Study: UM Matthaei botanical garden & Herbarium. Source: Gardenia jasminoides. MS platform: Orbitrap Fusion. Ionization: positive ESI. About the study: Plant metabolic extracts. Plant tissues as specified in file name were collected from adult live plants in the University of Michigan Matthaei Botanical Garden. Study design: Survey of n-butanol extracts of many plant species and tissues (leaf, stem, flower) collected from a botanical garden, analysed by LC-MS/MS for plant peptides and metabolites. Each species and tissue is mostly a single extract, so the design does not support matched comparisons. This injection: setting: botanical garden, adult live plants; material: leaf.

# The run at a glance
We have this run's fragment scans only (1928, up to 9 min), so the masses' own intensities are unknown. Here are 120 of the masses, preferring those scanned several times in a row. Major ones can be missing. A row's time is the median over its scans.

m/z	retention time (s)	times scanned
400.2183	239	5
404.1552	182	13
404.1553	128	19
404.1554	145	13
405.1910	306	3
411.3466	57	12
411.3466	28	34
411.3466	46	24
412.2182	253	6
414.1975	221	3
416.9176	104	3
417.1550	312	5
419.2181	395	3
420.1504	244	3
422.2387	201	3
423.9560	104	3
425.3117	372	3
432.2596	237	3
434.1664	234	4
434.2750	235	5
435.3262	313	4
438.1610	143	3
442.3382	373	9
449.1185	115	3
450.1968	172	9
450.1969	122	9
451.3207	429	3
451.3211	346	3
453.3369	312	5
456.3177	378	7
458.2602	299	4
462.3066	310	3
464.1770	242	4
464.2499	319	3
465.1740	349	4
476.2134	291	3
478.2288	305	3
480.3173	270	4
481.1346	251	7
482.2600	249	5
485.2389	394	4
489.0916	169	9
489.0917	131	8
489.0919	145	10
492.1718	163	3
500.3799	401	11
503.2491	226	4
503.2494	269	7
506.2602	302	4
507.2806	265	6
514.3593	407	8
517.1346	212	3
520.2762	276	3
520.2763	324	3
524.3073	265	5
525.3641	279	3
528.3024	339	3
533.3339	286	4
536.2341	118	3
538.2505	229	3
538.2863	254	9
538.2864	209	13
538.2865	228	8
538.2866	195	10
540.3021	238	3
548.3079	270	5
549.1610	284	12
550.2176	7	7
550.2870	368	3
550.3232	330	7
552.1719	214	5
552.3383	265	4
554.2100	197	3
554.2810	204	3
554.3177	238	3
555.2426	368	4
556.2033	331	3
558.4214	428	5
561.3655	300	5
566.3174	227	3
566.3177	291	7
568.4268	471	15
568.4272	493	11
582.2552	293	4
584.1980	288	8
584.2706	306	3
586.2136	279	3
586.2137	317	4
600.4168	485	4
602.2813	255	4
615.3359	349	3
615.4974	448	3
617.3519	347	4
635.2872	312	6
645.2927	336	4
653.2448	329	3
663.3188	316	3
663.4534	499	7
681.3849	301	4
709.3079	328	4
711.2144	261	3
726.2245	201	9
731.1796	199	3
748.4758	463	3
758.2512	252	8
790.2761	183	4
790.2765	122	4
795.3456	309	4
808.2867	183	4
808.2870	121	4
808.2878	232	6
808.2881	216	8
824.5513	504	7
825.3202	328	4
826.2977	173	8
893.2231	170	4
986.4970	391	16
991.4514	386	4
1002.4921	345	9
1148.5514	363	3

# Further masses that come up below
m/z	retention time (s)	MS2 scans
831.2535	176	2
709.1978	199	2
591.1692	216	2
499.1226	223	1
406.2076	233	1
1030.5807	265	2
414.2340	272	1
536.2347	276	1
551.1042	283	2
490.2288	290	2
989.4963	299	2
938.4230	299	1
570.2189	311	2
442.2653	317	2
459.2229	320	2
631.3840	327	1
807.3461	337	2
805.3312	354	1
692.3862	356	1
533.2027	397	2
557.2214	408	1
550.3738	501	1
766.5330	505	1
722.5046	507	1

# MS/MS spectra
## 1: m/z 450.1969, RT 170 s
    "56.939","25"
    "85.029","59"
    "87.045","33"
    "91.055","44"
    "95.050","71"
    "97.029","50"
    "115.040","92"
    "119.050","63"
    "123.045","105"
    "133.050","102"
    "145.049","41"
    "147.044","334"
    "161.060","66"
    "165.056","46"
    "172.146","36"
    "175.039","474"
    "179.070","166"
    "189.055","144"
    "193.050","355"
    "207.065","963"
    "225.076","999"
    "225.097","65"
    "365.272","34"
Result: [M+NH4]+ of C19H28O11; a weak lead is CCOC1C=C(CO)C2C(OC3OC(CO)C(O)C(O)C3O)OC=C(C(=O)OC)C12 or something close to it. Confidence 0.52.
Structure candidates for C19H28O11 [M+NH4]+, most likely first: CCOC1C=C(CO)C2C(OC3OC(CO)C(O)C(O)C3O)OC=C(C(=O)OC)C12 0.39; CCOC1C=C(C)C2C(OC3OC(CO)C(O)C(O)C3O)OC=C(C(=O)OC)C12O 0.13; other 0.48
Peaks: 225.097 C8H17O7+; 225.076 C11H13O5+; 207.065 C11H11O4+; 193.050 C10H9O4+; 189.055 C11H9O3+; 179.070 C10H11O3+; 175.039 C10H7O3+; 165.056 C9H9O3+; 161.060 C10H9O2+; 147.044 C9H7O2+; 145.049 C6H9O4+; 133.050 C5H9O4+; 123.045 C7H7O2+; 119.050 C8H7O+; 115.040 C5H7O3+; 97.029 C5H5O2+; 95.050 C6H7O+; 91.055 C7H7+; 85.029 C4H5O2+

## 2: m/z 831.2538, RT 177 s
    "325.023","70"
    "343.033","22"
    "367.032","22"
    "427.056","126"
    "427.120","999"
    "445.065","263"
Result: [2M+Na]+ of C17H24O11; a weak lead is gardenoside, COC(=O)C1=COC(OC2OC(CO)C(O)C(O)C2O)C2C1C=CC2(O)CO or something close to it. This ion alone may not settle the call. Confidence 0.56.
Peaks: 427.120 C17H24NaO11+

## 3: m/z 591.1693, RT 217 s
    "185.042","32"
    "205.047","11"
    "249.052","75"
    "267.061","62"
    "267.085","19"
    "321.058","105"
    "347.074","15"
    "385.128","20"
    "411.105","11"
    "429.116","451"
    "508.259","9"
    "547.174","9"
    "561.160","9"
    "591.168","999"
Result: [M+Na]+ of C26H32O14; a weak lead is O=C(OCc1ccccc1)c1c(OC2OC(CO)C(O)C(O)C2O)cccc1OC1OC(CO)C(O)C(O)C1O or something close to it. Confidence 0.51.
Structure candidates for C26H32O14 [M+Na]+, most likely first: O=C(OCc1ccccc1)c1c(OC2OC(CO)C(O)C(O)C2O)cccc1OC1OC(CO)C(O)C(O)C1O 0.12; O=C(OCc1ccccc1)c1cccc(OC2OC(CO)C(O)C(O)C2O)c1OC1OC(CO)C(O)C(O)C1O 0.11; other 0.77
Peaks: 591.168 C26H32NaO14+ (precursor); 429.116 C20H22NaO9+; 385.128 C21H21O7+; 321.058 C13H14NaO8+; 249.052 C14H10NaO3+; 185.042 C6H10NaO5+

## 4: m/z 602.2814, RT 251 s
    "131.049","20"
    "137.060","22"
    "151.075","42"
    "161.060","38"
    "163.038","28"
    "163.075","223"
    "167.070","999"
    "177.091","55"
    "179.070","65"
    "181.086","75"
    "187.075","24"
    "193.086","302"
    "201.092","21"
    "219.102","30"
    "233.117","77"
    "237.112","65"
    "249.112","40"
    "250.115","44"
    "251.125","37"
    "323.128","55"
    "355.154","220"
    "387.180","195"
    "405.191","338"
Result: [M+NH4]+ of C28H40O13; a weak lead is COc1cc(CC(CO)C(COC2OC(CO)C(O)C(O)C2O)Cc2cc(OC)c(O)c(OC)c2)cc(OC)c1O or something close to it. Confidence 0.51.
Structure candidates for C28H40O13 [M+NH4]+, most likely first: COc1cc(CC(CO)C(COC2OC(CO)C(O)C(O)C2O)Cc2cc(OC)c(O)c(OC)c2)cc(OC)c1O 0.23; COCC(Cc1cc(OC)c(O)c(OC)c1)C(COC1OC(CO)C(O)C(O)C1O)Cc1cc(O)c(O)c(OC)c1 0.04; COc1cc(CC(CO)C(CO)Cc2cc(OC)c(OC3OC(CO)C(O)C(O)C3O)c(OC)c2)cc(OC)c1O 0.03; other 0.70
Peaks: 405.191 C22H29O7+; 323.128 C20H19O4+; 249.112 C14H17O4+; 237.112 C13H17O4+; 233.117 C14H17O3+; 193.086 C11H13O3+; 181.086 C10H13O3+; 179.070 C10H11O3+; 177.091 C11H13O2+; 167.070 C9H11O3+; 163.075 C10H11O2+; 151.075 C9H11O2+

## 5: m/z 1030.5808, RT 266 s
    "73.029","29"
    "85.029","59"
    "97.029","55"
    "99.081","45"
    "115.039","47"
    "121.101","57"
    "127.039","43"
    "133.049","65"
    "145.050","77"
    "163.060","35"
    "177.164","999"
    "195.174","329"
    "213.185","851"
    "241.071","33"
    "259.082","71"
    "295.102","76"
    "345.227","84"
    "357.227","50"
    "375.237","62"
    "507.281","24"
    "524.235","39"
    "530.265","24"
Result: [2M+NH4]+ of C24H42O11; a weak lead is CC(O)C=CC1C(C)CC(OC2OC(COC3OCC(O)(CO)C3O)C(O)C(O)C2O)CC1(C)C or something close to it. This ion alone may not settle the call. Confidence 0.55.
Peaks: 375.237 C19H35O7+; 357.227 C19H33O6+; 345.227 C18H33O6+; 295.102 C11H19O9+; 259.082 C11H15O7+; 213.185 C13H25O2+; 195.174 C13H23O+; 177.164 C13H21+; 145.050 C6H9O4+; 133.049 C5H9O4+; 127.039 C6H7O3+; 121.101 C9H13+; 115.039 C5H7O3+; 99.081 C6H11O+; 97.029 C5H5O2+; 85.029 C4H5O2+

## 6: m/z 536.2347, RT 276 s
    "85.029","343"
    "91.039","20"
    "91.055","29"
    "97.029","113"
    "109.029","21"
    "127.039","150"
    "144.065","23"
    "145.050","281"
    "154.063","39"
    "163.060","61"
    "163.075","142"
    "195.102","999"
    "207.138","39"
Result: [M+NH4]+ of C23H34O13; a weak lead is C=CCc1cc(OC)c(OC2OC(COC3OC(CO)C(O)C(O)C3O)C(O)C(O)C2O)c(OC)c1 or something close to it. Confidence 0.52.
Structure candidates for C23H34O13 [M+NH4]+, most likely first: C=CCc1cc(OC)c(OC2OC(COC3OC(CO)C(O)C(O)C3O)C(O)C(O)C2O)c(OC)c1 0.23; other 0.77
Peaks: 195.102 C11H15O3+; 163.075 C10H11O2+; 163.060 C6H11O5+; 145.050 C6H9O4+; 127.039 C6H7O3+; 97.029 C5H5O2+; 85.029 C4H5O2+

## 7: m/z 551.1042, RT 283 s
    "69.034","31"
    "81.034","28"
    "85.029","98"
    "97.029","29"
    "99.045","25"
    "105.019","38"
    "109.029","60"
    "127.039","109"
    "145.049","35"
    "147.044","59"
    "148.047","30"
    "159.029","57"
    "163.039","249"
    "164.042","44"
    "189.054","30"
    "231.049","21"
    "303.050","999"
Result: [M+H]+ of C24H22O15. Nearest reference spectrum Quercetin 3-O-malonylglucoside, O=C(O)CC(=O)OCC1OC(Oc2c(-c3ccc(O)c(O)c3)oc3cc(O)cc(O)c3c2=O)C(O)C(O)C1O; the fit is partial, so an isomer is as likely.
Peaks: 303.050 C15H11O7+; 231.049 C9H11O7+; 159.029 C6H7O5+; 145.049 C6H9O4+; 127.039 C6H7O3+; 109.029 C6H5O2+; 105.019 C3H5O4+; 99.045 C5H7O2+; 97.029 C5H5O2+; 85.029 C4H5O2+; 81.034 C5H5O+; 69.034 C4H5O+

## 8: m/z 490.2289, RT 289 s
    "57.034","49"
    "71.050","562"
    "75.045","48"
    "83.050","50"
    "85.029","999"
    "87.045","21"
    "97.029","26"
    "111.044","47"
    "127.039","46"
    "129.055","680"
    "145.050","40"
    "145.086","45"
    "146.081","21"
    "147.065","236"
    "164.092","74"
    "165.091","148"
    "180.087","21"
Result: [M+NH4]+ of C22H32O11; a weak lead is Eugenol rutinoside, C=CCc1ccc(OC2OC(COC3OC(C)C(O)C(O)C3O)C(O)C(O)C2O)c(OC)c1 or something close to it. Confidence 0.52.
Structure candidates for C22H32O11 [M+NH4]+, most likely first: Eugenol rutinoside, C=CCc1ccc(OC2OC(COC3OC(C)C(O)C(O)C3O)C(O)C(O)C2O)c(OC)c1 0.35; other 0.65
Peaks: 165.091 C10H13O2+; 164.092 C6H14NO4+; 147.065 C6H11O4+; 145.086 C7H13O3+; 129.055 C6H9O3+; 127.039 C6H7O3+; 111.044 C6H7O2+; 85.029 C4H5O2+; 83.050 C5H7O+; 75.045 C3H7O2+; 71.050 C4H7O+; 57.034 C3H5O+

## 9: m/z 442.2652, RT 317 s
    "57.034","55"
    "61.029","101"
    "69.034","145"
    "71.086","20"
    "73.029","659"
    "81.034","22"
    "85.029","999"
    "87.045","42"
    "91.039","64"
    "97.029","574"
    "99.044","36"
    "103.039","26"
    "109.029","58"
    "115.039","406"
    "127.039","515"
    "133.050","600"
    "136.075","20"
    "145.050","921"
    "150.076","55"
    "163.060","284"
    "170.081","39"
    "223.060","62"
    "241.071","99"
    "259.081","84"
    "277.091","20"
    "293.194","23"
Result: Putatively 2-octoxy-6-[[(2S,3R,4S,5R)-3,4,5-trihydroxyoxan-2-yl]oxymethyl]oxane-3,4,5-triol (C19H36O10, [M+NH4]+): CCCCCCCCOC1OC(COC2OCC(O)C(O)C2O)C(O)C(O)C1O A positional isomer or stereoisomer could give the same spectrum.
Peaks: 241.071 C11H13O6+; 223.060 C11H11O5+; 163.060 C6H11O5+; 150.076 C5H12NO4+; 145.050 C6H9O4+; 133.050 C5H9O4+; 127.039 C6H7O3+; 115.039 C5H7O3+; 109.029 C6H5O2+; 103.039 C4H7O3+; 99.044 C5H7O2+; 97.029 C5H5O2+; 91.039 C3H7O3+; 87.045 C4H7O2+; 85.029 C4H5O2+; 81.034 C5H5O+; 73.029 C3H5O2+; 69.034 C4H5O+; 61.029 C2H5O2+; 57.034 C3H5O+

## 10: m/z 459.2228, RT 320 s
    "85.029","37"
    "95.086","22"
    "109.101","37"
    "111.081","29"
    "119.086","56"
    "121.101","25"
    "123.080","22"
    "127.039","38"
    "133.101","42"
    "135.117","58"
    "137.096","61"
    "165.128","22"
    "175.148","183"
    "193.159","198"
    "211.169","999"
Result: [M+H]+ of C22H34O10; a weak lead is CC1=CC(=O)CC(C)(C)C1CCC(C)OC1OC(COC(=O)CC(=O)O)C(O)C(O)C1O or something close to it. Confidence 0.68.
Peaks: 211.169 C13H23O2+; 193.159 C13H21O+; 175.148 C13H19+; 137.096 C9H13O+; 135.117 C10H15+; 133.101 C10H13+; 119.086 C9H11+

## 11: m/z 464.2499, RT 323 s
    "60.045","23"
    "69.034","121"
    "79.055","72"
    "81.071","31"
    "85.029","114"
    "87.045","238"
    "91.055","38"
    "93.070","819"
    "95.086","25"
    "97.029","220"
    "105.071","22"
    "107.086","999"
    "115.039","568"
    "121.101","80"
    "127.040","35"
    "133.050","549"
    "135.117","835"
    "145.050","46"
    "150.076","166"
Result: [M+NH4]+ of C21H34O10; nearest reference C(OC1OCC(O)(CO)C1O)C1OC(OCC2=CCC3CC2C3(C)C)C(O)C(O)C1O, or a close isomer.
Peaks: 150.076 C5H12NO4+; 145.050 C6H9O4+; 135.117 C10H15+; 133.050 C5H9O4+; 127.040 C6H7O3+; 115.039 C5H7O3+; 107.086 C8H11+; 97.029 C5H5O2+; 93.070 C7H9+; 87.045 C4H7O2+; 85.029 C4H5O2+; 79.055 C6H7+; 69.034 C4H5O+

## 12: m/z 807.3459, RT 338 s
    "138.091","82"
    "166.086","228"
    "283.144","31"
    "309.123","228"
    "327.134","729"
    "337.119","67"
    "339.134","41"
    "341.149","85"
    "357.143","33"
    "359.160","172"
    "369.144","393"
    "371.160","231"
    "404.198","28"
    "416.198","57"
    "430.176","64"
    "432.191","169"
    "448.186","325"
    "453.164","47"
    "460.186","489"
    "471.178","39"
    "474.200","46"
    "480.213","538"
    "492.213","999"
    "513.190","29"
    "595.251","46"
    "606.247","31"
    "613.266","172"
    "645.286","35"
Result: [M+H]+ of C41H50N4O13; a weak lead is C=CC1=C(C)C(Cc2[nH]c(C3c4[nH]c(Cc5[nH]c(C=O)c(C)c5CCOC5OC(CO)C(O)C(O)C5O)c(C)c4C(=O)C3C(=O)OC)c(CCC(=O)O)c2C)NC1=O or something close to it. Confidence 0.59. Class: Tetrapyrroles and derivatives.
Peaks: 595.251 C28H39N2O12+; 492.213 C27H30N3O6+; 480.213 C26H30N3O6+; 460.186 C26H26N3O5+; 453.164 C24H25N2O7+; 448.186 C25H26N3O5+; 432.191 C25H26N3O4+; 430.176 C25H24N3O4+; 416.198 C25H26N3O3+; 371.160 C20H23N2O5+; 369.144 C20H21N2O5+; 359.160 C19H23N2O5+; 341.149 C19H21N2O4+; 339.134 C19H19N2O4+; 337.119 C19H17N2O4+; 327.134 C18H19N2O4+; 309.123 C18H17N2O3+; 166.086 C9H12NO2+; 138.091 C8H12NO+

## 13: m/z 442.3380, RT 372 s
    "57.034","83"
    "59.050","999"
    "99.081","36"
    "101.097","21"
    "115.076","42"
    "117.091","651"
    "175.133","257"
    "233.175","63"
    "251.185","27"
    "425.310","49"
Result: [M+NH4]+ of C21H44O8, probably PPG (7), CC(O)COC(C)COC(C)COC(C)COC(C)COC(C)COC(C)CO. Confidence 0.86. Class: Organooxygen compounds.
Structure candidates for C21H44O8 [M+NH4]+, most likely first: PPG (7), CC(O)COC(C)COC(C)COC(C)COC(C)COC(C)COC(C)CO 0.86; CC(O)COCC(C)OCC(C)OCC(C)OCC(C)OCC(C)OCC(C)O 0.03; other 0.11
Peaks: 425.310 C21H45O8+ (loss of NH3); 233.175 C12H25O4+; 175.133 C9H19O3+; 117.091 C6H13O2+; 115.076 C6H11O2+; 59.050 C3H7O+; 57.034 C3H5O+

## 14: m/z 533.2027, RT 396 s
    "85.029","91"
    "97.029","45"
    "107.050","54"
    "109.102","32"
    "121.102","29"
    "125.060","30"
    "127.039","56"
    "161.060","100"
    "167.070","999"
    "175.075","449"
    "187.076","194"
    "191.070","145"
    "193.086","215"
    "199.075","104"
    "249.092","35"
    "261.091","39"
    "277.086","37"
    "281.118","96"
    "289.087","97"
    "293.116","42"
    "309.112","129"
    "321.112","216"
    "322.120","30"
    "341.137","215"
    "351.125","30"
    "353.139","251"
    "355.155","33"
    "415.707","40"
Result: [M+H-H2O]+ of C27H34O12; a weak lead is COc1cc(C2Oc3c(OC)cc(C=CCO)cc3C2COC2OC(CO)C(O)C(O)C2O)cc(OC)c1O or something close to it. Confidence 0.52.
Peaks: 353.139 C21H21O5+; 341.137 C20H21O5+; 321.112 C20H17O4+; 309.112 C19H17O4+; 289.087 C19H13O3+; 281.118 C18H17O3+; 199.075 C13H11O2+; 193.086 C11H13O3+; 191.070 C11H11O3+; 187.076 C12H11O2+; 175.075 C11H11O2+; 167.070 C9H11O3+; 161.060 C10H9O2+; 127.039 C6H7O3+; 107.050 C7H7O+; 97.029 C5H5O2+; 85.029 C4H5O2+

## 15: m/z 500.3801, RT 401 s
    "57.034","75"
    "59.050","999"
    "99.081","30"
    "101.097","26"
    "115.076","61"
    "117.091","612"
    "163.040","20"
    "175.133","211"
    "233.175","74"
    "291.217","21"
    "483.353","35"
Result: [M+NH4]+ of C24H50O9, probably PPG (8), CC(O)COC(C)COC(C)COC(C)COC(C)COC(C)COC(C)COC(C)CO. Confidence 0.72.
Structure candidates for C24H50O9 [M+NH4]+, most likely first: PPG (8), CC(O)COC(C)COC(C)COC(C)COC(C)COC(C)COC(C)COC(C)CO 0.72; CC(O)COC(C)COC(C)COC(C)COCC(C)OCC(C)OCC(C)OCC(C)O 0.06; other 0.22
Peaks: 233.175 C12H25O4+; 175.133 C9H19O3+; 117.091 C6H13O2+; 115.076 C6H11O2+; 59.050 C3H7O+; 57.034 C3H5O+

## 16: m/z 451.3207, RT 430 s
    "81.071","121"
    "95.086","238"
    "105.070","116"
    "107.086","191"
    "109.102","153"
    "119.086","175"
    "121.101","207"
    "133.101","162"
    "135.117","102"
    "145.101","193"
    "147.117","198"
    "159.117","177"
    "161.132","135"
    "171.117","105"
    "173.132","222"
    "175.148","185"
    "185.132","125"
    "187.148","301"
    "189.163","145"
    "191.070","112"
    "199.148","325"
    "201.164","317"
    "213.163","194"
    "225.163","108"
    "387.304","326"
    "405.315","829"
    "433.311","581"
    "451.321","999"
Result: [M+H]+ of C30H42O3. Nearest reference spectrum Dysolenticin B, CC(C)=CC1C=C(C2CCC3(C)C4=CCC5C(C)(C)C(=O)CCC5(C)C4CCC23C)C(=O)O1; the fit is partial, so an isomer is as likely.
Peaks: 451.321 C30H43O3+ (precursor); 433.311 C30H41O2+ (loss of H2O); 405.315 C29H41O+ (loss of CH2O2); 387.304 C29H39+ (loss of CH2O2 + H2O); 225.163 C17H21+; 213.163 C16H21+; 201.164 C15H21+; 199.148 C15H19+; 189.163 C14H21+; 187.148 C14H19+; 185.132 C14H17+; 175.148 C13H19+; 173.132 C13H17+; 171.117 C13H15+; 161.132 C12H17+; 159.117 C12H15+; 147.117 C11H15+; 145.101 C11H13+; 135.117 C10H15+; 133.101 C10H13+; 121.101 C9H13+; 119.086 C9H11+; 107.086 C8H11+

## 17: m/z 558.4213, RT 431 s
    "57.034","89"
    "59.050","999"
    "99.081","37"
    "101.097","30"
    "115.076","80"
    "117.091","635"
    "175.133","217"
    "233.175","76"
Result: [M+NH4]+ of C27H56O10: PPG (9), CC(O)COC(C)COC(C)COC(C)COC(C)COC(C)COC(C)COC(C)COC(C)CO. Confidence 0.97.
Structure candidates for C27H56O10 [M+NH4]+, most likely first: PPG (9), CC(O)COC(C)COC(C)COC(C)COC(C)COC(C)COC(C)COC(C)COC(C)CO 0.97; other 0.03
Peaks: 233.175 C12H25O4+; 175.133 C9H19O3+; 117.091 C6H13O2+; 115.076 C6H11O2+; 59.050 C3H7O+; 57.034 C3H5O+

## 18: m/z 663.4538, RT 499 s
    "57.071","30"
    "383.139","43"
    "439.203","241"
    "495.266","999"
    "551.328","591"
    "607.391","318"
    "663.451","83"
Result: [M+H]+ of Tris(2,4-di-tert-butylphenyl)phosphate (C42H63O4P); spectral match. CC(C)(C)c1ccc(OP(=O)(Oc2ccc(C(C)(C)C)cc2C(C)(C)C)Oc2ccc(C(C)(C)C)cc2C(C)(C)C)c(C(C)(C)C)c1 Stereochemistry is not determined.
Peaks: 663.451 C42H64O4P+ (precursor); 607.391 C38H56O4P+ (loss of C4H8); 551.328 C34H48O4P+; 495.266 C30H40O4P+; 439.203 C26H32O4P+

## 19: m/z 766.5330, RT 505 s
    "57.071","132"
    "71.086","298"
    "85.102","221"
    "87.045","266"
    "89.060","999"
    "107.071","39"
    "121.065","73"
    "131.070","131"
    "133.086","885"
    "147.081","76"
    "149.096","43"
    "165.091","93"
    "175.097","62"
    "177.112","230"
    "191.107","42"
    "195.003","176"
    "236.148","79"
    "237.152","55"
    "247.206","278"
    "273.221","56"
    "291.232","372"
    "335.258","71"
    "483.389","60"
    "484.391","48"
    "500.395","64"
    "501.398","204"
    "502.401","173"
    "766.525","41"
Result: [M+NH4]+ of C39H72O13; a weak lead is CCCCCCCCCc1ccc(OCCOCCOCCOCCOCCOCCOCCOCCOCCOCCOCCOCCO)cc1 or something close to it. Confidence 0.52.
Structure candidates for C39H72O13 [M+NH4]+, most likely first: CCCCCCCCCc1ccc(OCCOCCOCCOCCOCCOCCOCCOCCOCCOCCOCCOCCO)cc1 0.33; CCCCCCC(C)(C)c1ccc(OCCOCCOCCOCCOCCOCCOCCOCCOCCOCCOCCOCCO)cc1 0.04; other 0.63
Peaks: 766.525 C39H76NO13+ (precursor); 500.395 C28H54NO6+; 335.258 C21H35O3+; 291.232 C19H31O2+; 273.221 C19H29O+; 247.206 C17H27O+; 236.148 C10H22NO5+; 191.107 C12H15O2+; 177.112 C8H17O4+; 175.097 C8H15O4+; 165.091 C10H13O2+; 149.096 C10H13O+; 147.081 C10H11O+; 133.086 C6H13O3+; 131.070 C6H11O3+; 121.065 C8H9O+; 89.060 C4H9O2+; 87.045 C4H7O2+; 85.102 C6H13+; 71.086 C5H11+; 57.071 C4H9+

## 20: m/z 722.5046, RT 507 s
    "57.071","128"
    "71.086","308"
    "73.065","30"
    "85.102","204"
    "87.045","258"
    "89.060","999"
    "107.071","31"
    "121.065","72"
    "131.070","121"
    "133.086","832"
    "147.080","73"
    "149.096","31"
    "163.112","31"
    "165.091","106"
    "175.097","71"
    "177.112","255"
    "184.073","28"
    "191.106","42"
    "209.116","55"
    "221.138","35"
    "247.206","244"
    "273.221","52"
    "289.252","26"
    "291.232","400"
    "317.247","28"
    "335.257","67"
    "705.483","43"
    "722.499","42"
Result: [M+NH4]+ of C37H68O12; a weak lead is CCCCCCCCCc1ccc(OCCOCCOCCOCCOCCOCCOCCOCCOCCOCCOCCO)cc1 or something close to it. Confidence 0.53.
Structure candidates for C37H68O12 [M+NH4]+, most likely first: CCCCCCCCCc1ccc(OCCOCCOCCOCCOCCOCCOCCOCCOCCOCCOCCO)cc1 0.37; CCCCCCC(C)(C)c1ccc(OCCOCCOCCOCCOCCOCCOCCOCCOCCOCCOCCO)cc1 0.11; CCC(C)CCC(CC)c1ccc(OCCOCCOCCOCCOCCOCCOCCOCCOCCOCCOCCO)cc1 0.06; other 0.46
Peaks: 722.499 C37H72NO12+ (precursor); 335.257 C21H35O3+; 291.232 C19H31O2+; 273.221 C19H29O+; 247.206 C17H27O+; 191.106 C12H15O2+; 177.112 C8H17O4+; 175.097 C8H15O4+; 165.091 C10H13O2+; 147.080 C10H11O+; 133.086 C6H13O3+; 131.070 C6H11O3+; 121.065 C8H9O+; 89.060 C4H9O2+; 87.045 C4H7O2+; 85.102 C6H13+; 71.086 C5H11+; 57.071 C4H9+

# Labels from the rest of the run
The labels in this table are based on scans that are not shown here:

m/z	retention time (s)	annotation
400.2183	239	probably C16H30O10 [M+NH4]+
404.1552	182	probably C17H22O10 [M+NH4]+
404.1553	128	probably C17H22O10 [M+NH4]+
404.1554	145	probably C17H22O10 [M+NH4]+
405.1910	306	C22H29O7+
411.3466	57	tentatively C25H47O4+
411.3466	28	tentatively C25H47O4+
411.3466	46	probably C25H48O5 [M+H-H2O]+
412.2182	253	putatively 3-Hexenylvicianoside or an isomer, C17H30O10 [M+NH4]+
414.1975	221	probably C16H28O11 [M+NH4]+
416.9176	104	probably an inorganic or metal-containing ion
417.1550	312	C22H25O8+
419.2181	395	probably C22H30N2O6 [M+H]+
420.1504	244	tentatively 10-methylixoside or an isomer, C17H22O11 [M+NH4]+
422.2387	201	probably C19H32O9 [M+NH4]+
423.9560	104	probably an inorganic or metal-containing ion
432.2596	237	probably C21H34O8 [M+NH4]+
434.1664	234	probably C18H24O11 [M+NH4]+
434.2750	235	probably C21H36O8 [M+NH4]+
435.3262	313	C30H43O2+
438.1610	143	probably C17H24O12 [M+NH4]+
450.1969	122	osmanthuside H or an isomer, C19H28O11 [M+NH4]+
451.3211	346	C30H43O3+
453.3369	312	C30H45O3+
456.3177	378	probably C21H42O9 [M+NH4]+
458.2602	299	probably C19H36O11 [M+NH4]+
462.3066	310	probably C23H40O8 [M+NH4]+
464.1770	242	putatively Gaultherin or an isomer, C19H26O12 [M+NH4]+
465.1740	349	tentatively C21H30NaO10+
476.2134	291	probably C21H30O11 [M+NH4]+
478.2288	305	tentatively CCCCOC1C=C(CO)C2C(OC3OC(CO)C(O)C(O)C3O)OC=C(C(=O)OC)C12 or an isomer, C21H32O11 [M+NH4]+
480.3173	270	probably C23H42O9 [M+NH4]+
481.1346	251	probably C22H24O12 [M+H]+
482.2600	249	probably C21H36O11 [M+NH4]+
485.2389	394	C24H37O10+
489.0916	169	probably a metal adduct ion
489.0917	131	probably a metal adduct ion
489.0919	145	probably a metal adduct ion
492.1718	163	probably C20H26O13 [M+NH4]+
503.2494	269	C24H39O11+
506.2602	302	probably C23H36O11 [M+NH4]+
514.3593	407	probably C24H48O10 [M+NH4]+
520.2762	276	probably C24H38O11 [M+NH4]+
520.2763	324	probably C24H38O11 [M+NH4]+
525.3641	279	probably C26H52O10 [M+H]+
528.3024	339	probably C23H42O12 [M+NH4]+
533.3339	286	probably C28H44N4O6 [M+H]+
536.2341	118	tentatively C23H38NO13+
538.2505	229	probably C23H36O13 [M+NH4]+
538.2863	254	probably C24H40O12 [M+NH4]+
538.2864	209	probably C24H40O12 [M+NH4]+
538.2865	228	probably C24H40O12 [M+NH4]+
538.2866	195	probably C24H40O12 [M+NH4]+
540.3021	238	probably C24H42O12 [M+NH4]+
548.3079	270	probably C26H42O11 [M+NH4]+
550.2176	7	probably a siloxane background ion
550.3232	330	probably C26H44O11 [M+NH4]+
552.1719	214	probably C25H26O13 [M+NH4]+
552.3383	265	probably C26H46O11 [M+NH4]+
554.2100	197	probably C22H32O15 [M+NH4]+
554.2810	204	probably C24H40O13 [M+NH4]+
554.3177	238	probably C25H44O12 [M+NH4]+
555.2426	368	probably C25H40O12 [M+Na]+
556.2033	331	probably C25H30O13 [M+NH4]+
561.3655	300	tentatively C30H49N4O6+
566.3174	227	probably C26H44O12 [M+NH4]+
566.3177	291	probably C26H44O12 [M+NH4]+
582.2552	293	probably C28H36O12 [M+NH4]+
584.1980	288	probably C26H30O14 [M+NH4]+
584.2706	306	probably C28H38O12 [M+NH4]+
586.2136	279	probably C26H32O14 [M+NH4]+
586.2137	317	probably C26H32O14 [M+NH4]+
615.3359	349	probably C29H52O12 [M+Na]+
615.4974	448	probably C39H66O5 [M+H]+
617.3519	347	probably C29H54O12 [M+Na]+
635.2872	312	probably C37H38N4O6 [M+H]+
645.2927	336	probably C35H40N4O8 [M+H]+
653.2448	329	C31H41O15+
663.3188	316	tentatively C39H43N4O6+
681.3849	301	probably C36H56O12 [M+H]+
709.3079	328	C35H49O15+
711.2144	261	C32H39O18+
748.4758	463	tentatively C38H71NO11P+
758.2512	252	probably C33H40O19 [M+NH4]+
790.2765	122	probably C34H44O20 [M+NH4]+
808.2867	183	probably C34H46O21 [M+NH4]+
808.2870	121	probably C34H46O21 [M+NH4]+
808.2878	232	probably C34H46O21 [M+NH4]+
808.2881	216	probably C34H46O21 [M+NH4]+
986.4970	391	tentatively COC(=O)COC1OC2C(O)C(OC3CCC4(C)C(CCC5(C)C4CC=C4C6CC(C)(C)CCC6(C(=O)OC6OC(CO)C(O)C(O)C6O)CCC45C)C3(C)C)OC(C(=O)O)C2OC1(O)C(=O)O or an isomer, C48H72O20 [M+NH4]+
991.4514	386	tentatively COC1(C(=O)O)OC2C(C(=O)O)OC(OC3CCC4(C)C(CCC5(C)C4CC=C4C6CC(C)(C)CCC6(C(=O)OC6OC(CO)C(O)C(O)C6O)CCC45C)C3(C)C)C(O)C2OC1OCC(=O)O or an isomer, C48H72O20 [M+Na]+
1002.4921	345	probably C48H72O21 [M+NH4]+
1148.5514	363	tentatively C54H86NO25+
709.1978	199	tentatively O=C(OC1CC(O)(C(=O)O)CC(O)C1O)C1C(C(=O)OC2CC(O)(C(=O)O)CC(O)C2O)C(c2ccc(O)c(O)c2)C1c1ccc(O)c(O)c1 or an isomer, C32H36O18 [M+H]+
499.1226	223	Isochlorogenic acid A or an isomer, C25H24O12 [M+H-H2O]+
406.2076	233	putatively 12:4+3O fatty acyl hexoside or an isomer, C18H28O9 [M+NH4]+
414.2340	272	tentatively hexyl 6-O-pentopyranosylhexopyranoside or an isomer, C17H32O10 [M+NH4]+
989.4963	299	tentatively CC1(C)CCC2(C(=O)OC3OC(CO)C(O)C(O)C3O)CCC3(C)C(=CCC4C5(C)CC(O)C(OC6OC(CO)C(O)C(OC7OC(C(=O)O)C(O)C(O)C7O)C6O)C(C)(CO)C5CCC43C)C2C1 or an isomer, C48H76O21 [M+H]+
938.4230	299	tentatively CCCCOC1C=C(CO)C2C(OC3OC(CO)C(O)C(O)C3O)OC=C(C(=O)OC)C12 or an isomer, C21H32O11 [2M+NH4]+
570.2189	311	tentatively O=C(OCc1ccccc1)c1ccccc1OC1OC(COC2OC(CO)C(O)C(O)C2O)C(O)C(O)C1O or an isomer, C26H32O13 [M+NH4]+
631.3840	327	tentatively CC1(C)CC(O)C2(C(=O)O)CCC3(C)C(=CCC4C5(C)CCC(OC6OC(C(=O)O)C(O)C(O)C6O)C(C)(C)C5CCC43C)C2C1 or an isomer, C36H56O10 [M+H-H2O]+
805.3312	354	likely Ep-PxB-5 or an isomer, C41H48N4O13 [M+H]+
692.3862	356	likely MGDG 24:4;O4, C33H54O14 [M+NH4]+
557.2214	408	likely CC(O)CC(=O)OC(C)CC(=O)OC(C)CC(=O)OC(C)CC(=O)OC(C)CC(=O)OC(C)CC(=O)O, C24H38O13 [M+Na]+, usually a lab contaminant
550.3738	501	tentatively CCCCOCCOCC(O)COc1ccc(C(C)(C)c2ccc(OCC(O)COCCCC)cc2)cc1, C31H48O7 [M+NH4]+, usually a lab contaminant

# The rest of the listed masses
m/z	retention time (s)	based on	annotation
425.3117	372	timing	probably [M+H]+ of the molecule that gives 442.3382 (likely PPG (7)), usually a lab contaminant
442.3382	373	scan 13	likely PPG (7), C21H44O8 [M+NH4]+, usually a lab contaminant
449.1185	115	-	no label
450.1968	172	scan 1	tentatively CCOC1C=C(CO)C2C(OC3OC(CO)C(O)C(O)C3O)OC=C(C(=O)OC)C12 or an isomer, C19H28O11 [M+NH4]+
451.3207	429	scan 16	tentatively Dysolenticin B or an isomer, C30H42O3 [M+H]+
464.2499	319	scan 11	tentatively CC1(C)C2CC=C(COC3OC(COC4OCC(O)(CO)C4O)C(O)C(O)C3O)C1C2 or an isomer, C21H34O10 [M+NH4]+
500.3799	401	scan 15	likely PPG (8), C24H50O9 [M+NH4]+, usually a lab contaminant
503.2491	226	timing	probably [M+H-H2O]+ of the molecule that gives 538.2865 (C24H40O12)
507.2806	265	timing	probably [M+H]+ of the molecule that gives 1030.5807 (C24H42O11)
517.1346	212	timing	probably [M+H-H2O]+ of the molecule that gives 552.1719 (C25H26O13)
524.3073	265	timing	probably [M+NH4]+ of the molecule that gives 1030.5807 (C24H42O11)
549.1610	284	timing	probably [M+H-H2O]+ of the molecule that gives 584.1980 (C26H30O14)
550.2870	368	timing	probably [M+NH4]+ of the molecule that gives 555.2426 (C25H40O12)
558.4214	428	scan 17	PPG (9), C27H56O10 [M+NH4]+, usually a lab contaminant
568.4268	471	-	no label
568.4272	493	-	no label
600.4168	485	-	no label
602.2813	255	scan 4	tentatively COc1cc(CC(CO)C(COC2OC(CO)C(O)C(O)C2O)Cc2cc(OC)c(O)c(OC)c2)cc(OC)c1O or an isomer, C28H40O13 [M+NH4]+
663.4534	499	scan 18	putatively Tris(2,4-di-tert-butylphenyl)phosphate, C42H63O4P [M+H]+, usually a lab contaminant
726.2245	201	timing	probably [M+NH4]+ of the molecule that gives 709.1978 (C32H36O18)
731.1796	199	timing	probably [M+Na]+ of the molecule that gives 709.1978 (C32H36O18)
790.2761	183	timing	probably [2M+NH4]+ of the molecule that gives 404.1552 (C17H22O10)
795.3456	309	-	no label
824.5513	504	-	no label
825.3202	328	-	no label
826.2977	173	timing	probably [2M+NH4]+ of the molecule that gives 831.2535 (tentatively gardenoside or an isomer)
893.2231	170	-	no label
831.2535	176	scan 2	tentatively gardenoside or an isomer, C17H24O11 [2M+Na]+
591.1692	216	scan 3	tentatively O=C(OCc1ccccc1)c1c(OC2OC(CO)C(O)C(O)C2O)cccc1OC1OC(CO)C(O)C(O)C1O or an isomer, C26H32O14 [M+Na]+
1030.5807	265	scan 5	tentatively CC(O)C=CC1C(C)CC(OC2OC(COC3OCC(O)(CO)C3O)C(O)C(O)C2O)CC1(C)C or an isomer, C24H42O11 [2M+NH4]+
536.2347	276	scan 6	tentatively C=CCc1cc(OC)c(OC2OC(COC3OC(CO)C(O)C(O)C3O)C(O)C(O)C2O)c(OC)c1 or an isomer, C23H34O13 [M+NH4]+
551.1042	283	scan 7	tentatively Quercetin 3-O-malonylglucoside or an isomer, C24H22O15 [M+H]+
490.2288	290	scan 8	tentatively Eugenol rutinoside or an isomer, C22H32O11 [M+NH4]+
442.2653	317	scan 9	putatively 2-octoxy-6-[[(2S,3R,4S,5R)-3,4,5-trihydroxyoxan-2-yl]oxymethyl]oxane-3,4,5-triol or an isomer, C19H36O10 [M+NH4]+
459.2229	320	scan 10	tentatively CC1=CC(=O)CC(C)(C)C1CCC(C)OC1OC(COC(=O)CC(=O)O)C(O)C(O)C1O or an isomer, C22H34O10 [M+H]+
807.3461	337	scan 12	tentatively C=CC1=C(C)C(Cc2[nH]c(C3c4[nH]c(Cc5[nH]c(C=O)c(C)c5CCOC5OC(CO)C(O)C(O)C5O)c(C)c4C(=O)C3C(=O)OC)c(CCC(=O)O)c2C)NC1=O or an isomer, C41H50N4O13 [M+H]+
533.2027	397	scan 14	tentatively COc1cc(C2Oc3c(OC)cc(C=CCO)cc3C2COC2OC(CO)C(O)C(O)C2O)cc(OC)c1O or an isomer, C27H34O12 [M+H-H2O]+
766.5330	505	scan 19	tentatively CCCCCCCCCc1ccc(OCCOCCOCCOCCOCCOCCOCCOCCOCCOCCOCCOCCO)cc1 or an isomer, C39H72O13 [M+NH4]+, usually a lab contaminant
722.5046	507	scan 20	tentatively CCCCCCCCCc1ccc(OCCOCCOCCOCCOCCOCCOCCOCCOCCOCCOCCO)cc1 or an isomer, C37H68O12 [M+NH4]+, usually a lab contaminant

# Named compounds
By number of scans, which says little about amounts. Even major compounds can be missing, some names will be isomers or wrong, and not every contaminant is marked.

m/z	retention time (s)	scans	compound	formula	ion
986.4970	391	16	tentatively COC(=O)COC1OC2C(O)C(OC3CCC4(C)C(CCC5(C)C4CC=C4C6CC(C)(C)CCC6(C(=O)OC6OC(CO)C(O)C(O)C6O)CCC45C)C3(C)C)OC(C(=O)O)C2OC1(O)C(=O)O or an isomer	C48H72O20	[M+NH4]+
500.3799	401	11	likely PPG (8), usually a lab contaminant	C24H50O9	[M+NH4]+
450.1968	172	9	tentatively CCOC1C=C(CO)C2C(OC3OC(CO)C(O)C(O)C3O)OC=C(C(=O)OC)C12 or an isomer	C19H28O11	[M+NH4]+
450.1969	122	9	osmanthuside H or an isomer	C19H28O11	[M+NH4]+
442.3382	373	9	likely PPG (7), usually a lab contaminant	C21H44O8	[M+NH4]+
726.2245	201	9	tentatively O=C(OC1CC(O)(C(=O)O)CC(O)C1O)C1C(C(=O)OC2CC(O)(C(=O)O)CC(O)C2O)C(c2ccc(O)c(O)c2)C1c1ccc(O)c(O)c1 or an isomer	C32H36O18	probably [M+NH4]+
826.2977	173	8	tentatively gardenoside or an isomer	C17H24O11	probably [2M+NH4]+
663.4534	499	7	putatively Tris(2,4-di-tert-butylphenyl)phosphate, usually a lab contaminant	C42H63O4P	[M+H]+
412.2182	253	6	putatively 3-Hexenylvicianoside or an isomer	C17H30O10	[M+NH4]+
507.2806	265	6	tentatively CC(O)C=CC1C(C)CC(OC2OC(COC3OCC(O)(CO)C3O)C(O)C(O)C2O)CC1(C)C or an isomer	C24H42O11	probably [M+H]+
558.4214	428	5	PPG (9), usually a lab contaminant	C27H56O10	[M+NH4]+
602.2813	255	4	tentatively COc1cc(CC(CO)C(COC2OC(CO)C(O)C(O)C2O)Cc2cc(OC)c(O)c(OC)c2)cc(OC)c1O or an isomer	C28H40O13	[M+NH4]+
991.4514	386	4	tentatively COC1(C(=O)O)OC2C(C(=O)O)OC(OC3CCC4(C)C(CCC5(C)C4CC=C4C6CC(C)(C)CCC6(C(=O)OC6OC(CO)C(O)C(O)C6O)CCC45C)C3(C)C)C(O)C2OC1OCC(=O)O or an isomer	C48H72O20	[M+Na]+
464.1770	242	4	putatively Gaultherin or an isomer	C19H26O12	[M+NH4]+
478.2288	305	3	tentatively CCCCOC1C=C(CO)C2C(OC3OC(CO)C(O)C(O)C3O)OC=C(C(=O)OC)C12 or an isomer	C21H32O11	[M+NH4]+
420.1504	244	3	tentatively 10-methylixoside or an isomer	C17H22O11	[M+NH4]+
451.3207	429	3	tentatively Dysolenticin B or an isomer	C30H42O3	[M+H]+
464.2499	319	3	tentatively CC1(C)C2CC=C(COC3OC(COC4OCC(O)(CO)C4O)C(O)C(O)C3O)C1C2 or an isomer	C21H34O10	[M+NH4]+
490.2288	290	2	tentatively Eugenol rutinoside or an isomer	C22H32O11	[M+NH4]+
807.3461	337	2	tentatively C=CC1=C(C)C(Cc2[nH]c(C3c4[nH]c(Cc5[nH]c(C=O)c(C)c5CCOC5OC(CO)C(O)C(O)C5O)c(C)c4C(=O)C3C(=O)OC)c(CCC(=O)O)c2C)NC1=O or an isomer	C41H50N4O13	[M+H]+
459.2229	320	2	tentatively CC1=CC(=O)CC(C)(C)C1CCC(C)OC1OC(COC(=O)CC(=O)O)C(O)C(O)C1O or an isomer	C22H34O10	[M+H]+
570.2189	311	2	tentatively O=C(OCc1ccccc1)c1ccccc1OC1OC(COC2OC(CO)C(O)C(O)C2O)C(O)C(O)C1O or an isomer	C26H32O13	[M+NH4]+
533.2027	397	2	tentatively COc1cc(C2Oc3c(OC)cc(C=CCO)cc3C2COC2OC(CO)C(O)C(O)C2O)cc(OC)c1O or an isomer	C27H34O12	[M+H-H2O]+
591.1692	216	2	tentatively O=C(OCc1ccccc1)c1c(OC2OC(CO)C(O)C(O)C2O)cccc1OC1OC(CO)C(O)C(O)C1O or an isomer	C26H32O14	[M+Na]+
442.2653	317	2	putatively 2-octoxy-6-[[(2S,3R,4S,5R)-3,4,5-trihydroxyoxan-2-yl]oxymethyl]oxane-3,4,5-triol or an isomer	C19H36O10	[M+NH4]+
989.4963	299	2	tentatively CC1(C)CCC2(C(=O)OC3OC(CO)C(O)C(O)C3O)CCC3(C)C(=CCC4C5(C)CC(O)C(OC6OC(CO)C(O)C(OC7OC(C(=O)O)C(O)C(O)C7O)C6O)C(C)(CO)C5CCC43C)C2C1 or an isomer	C48H76O21	[M+H]+
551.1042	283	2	tentatively Quercetin 3-O-malonylglucoside or an isomer	C24H22O15	[M+H]+
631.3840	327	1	tentatively CC1(C)CC(O)C2(C(=O)O)CCC3(C)C(=CCC4C5(C)CCC(OC6OC(C(=O)O)C(O)C(O)C6O)C(C)(C)C5CCC43C)C2C1 or an isomer	C36H56O10	[M+H-H2O]+
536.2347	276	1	tentatively C=CCc1cc(OC)c(OC2OC(COC3OC(CO)C(O)C(O)C3O)C(O)C(O)C2O)c(OC)c1 or an isomer	C23H34O13	[M+NH4]+
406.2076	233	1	putatively 12:4+3O fatty acyl hexoside or an isomer	C18H28O9	[M+NH4]+
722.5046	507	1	tentatively CCCCCCCCCc1ccc(OCCOCCOCCOCCOCCOCCOCCOCCOCCOCCOCCO)cc1 or an isomer, usually a lab contaminant	C37H68O12	[M+NH4]+
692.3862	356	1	likely MGDG 24:4;O4	C33H54O14	[M+NH4]+
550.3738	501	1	tentatively CCCCOCCOCC(O)COc1ccc(C(C)(C)c2ccc(OCC(O)COCCCC)cc2)cc1, usually a lab contaminant	C31H48O7	[M+NH4]+
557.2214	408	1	likely CC(O)CC(=O)OC(C)CC(=O)OC(C)CC(=O)OC(C)CC(=O)OC(C)CC(=O)OC(C)CC(=O)O, usually a lab contaminant	C24H38O13	[M+Na]+
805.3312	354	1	likely Ep-PxB-5 or an isomer	C41H48N4O13	[M+H]+
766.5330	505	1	tentatively CCCCCCCCCc1ccc(OCCOCCOCCOCCOCCOCCOCCOCCOCCOCCOCCOCCO)cc1 or an isomer, usually a lab contaminant	C39H72O13	[M+NH4]+
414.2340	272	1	tentatively hexyl 6-O-pentopyranosylhexopyranoside or an isomer	C17H32O10	[M+NH4]+
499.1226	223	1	Isochlorogenic acid A or an isomer	C25H24O12	[M+H-H2O]+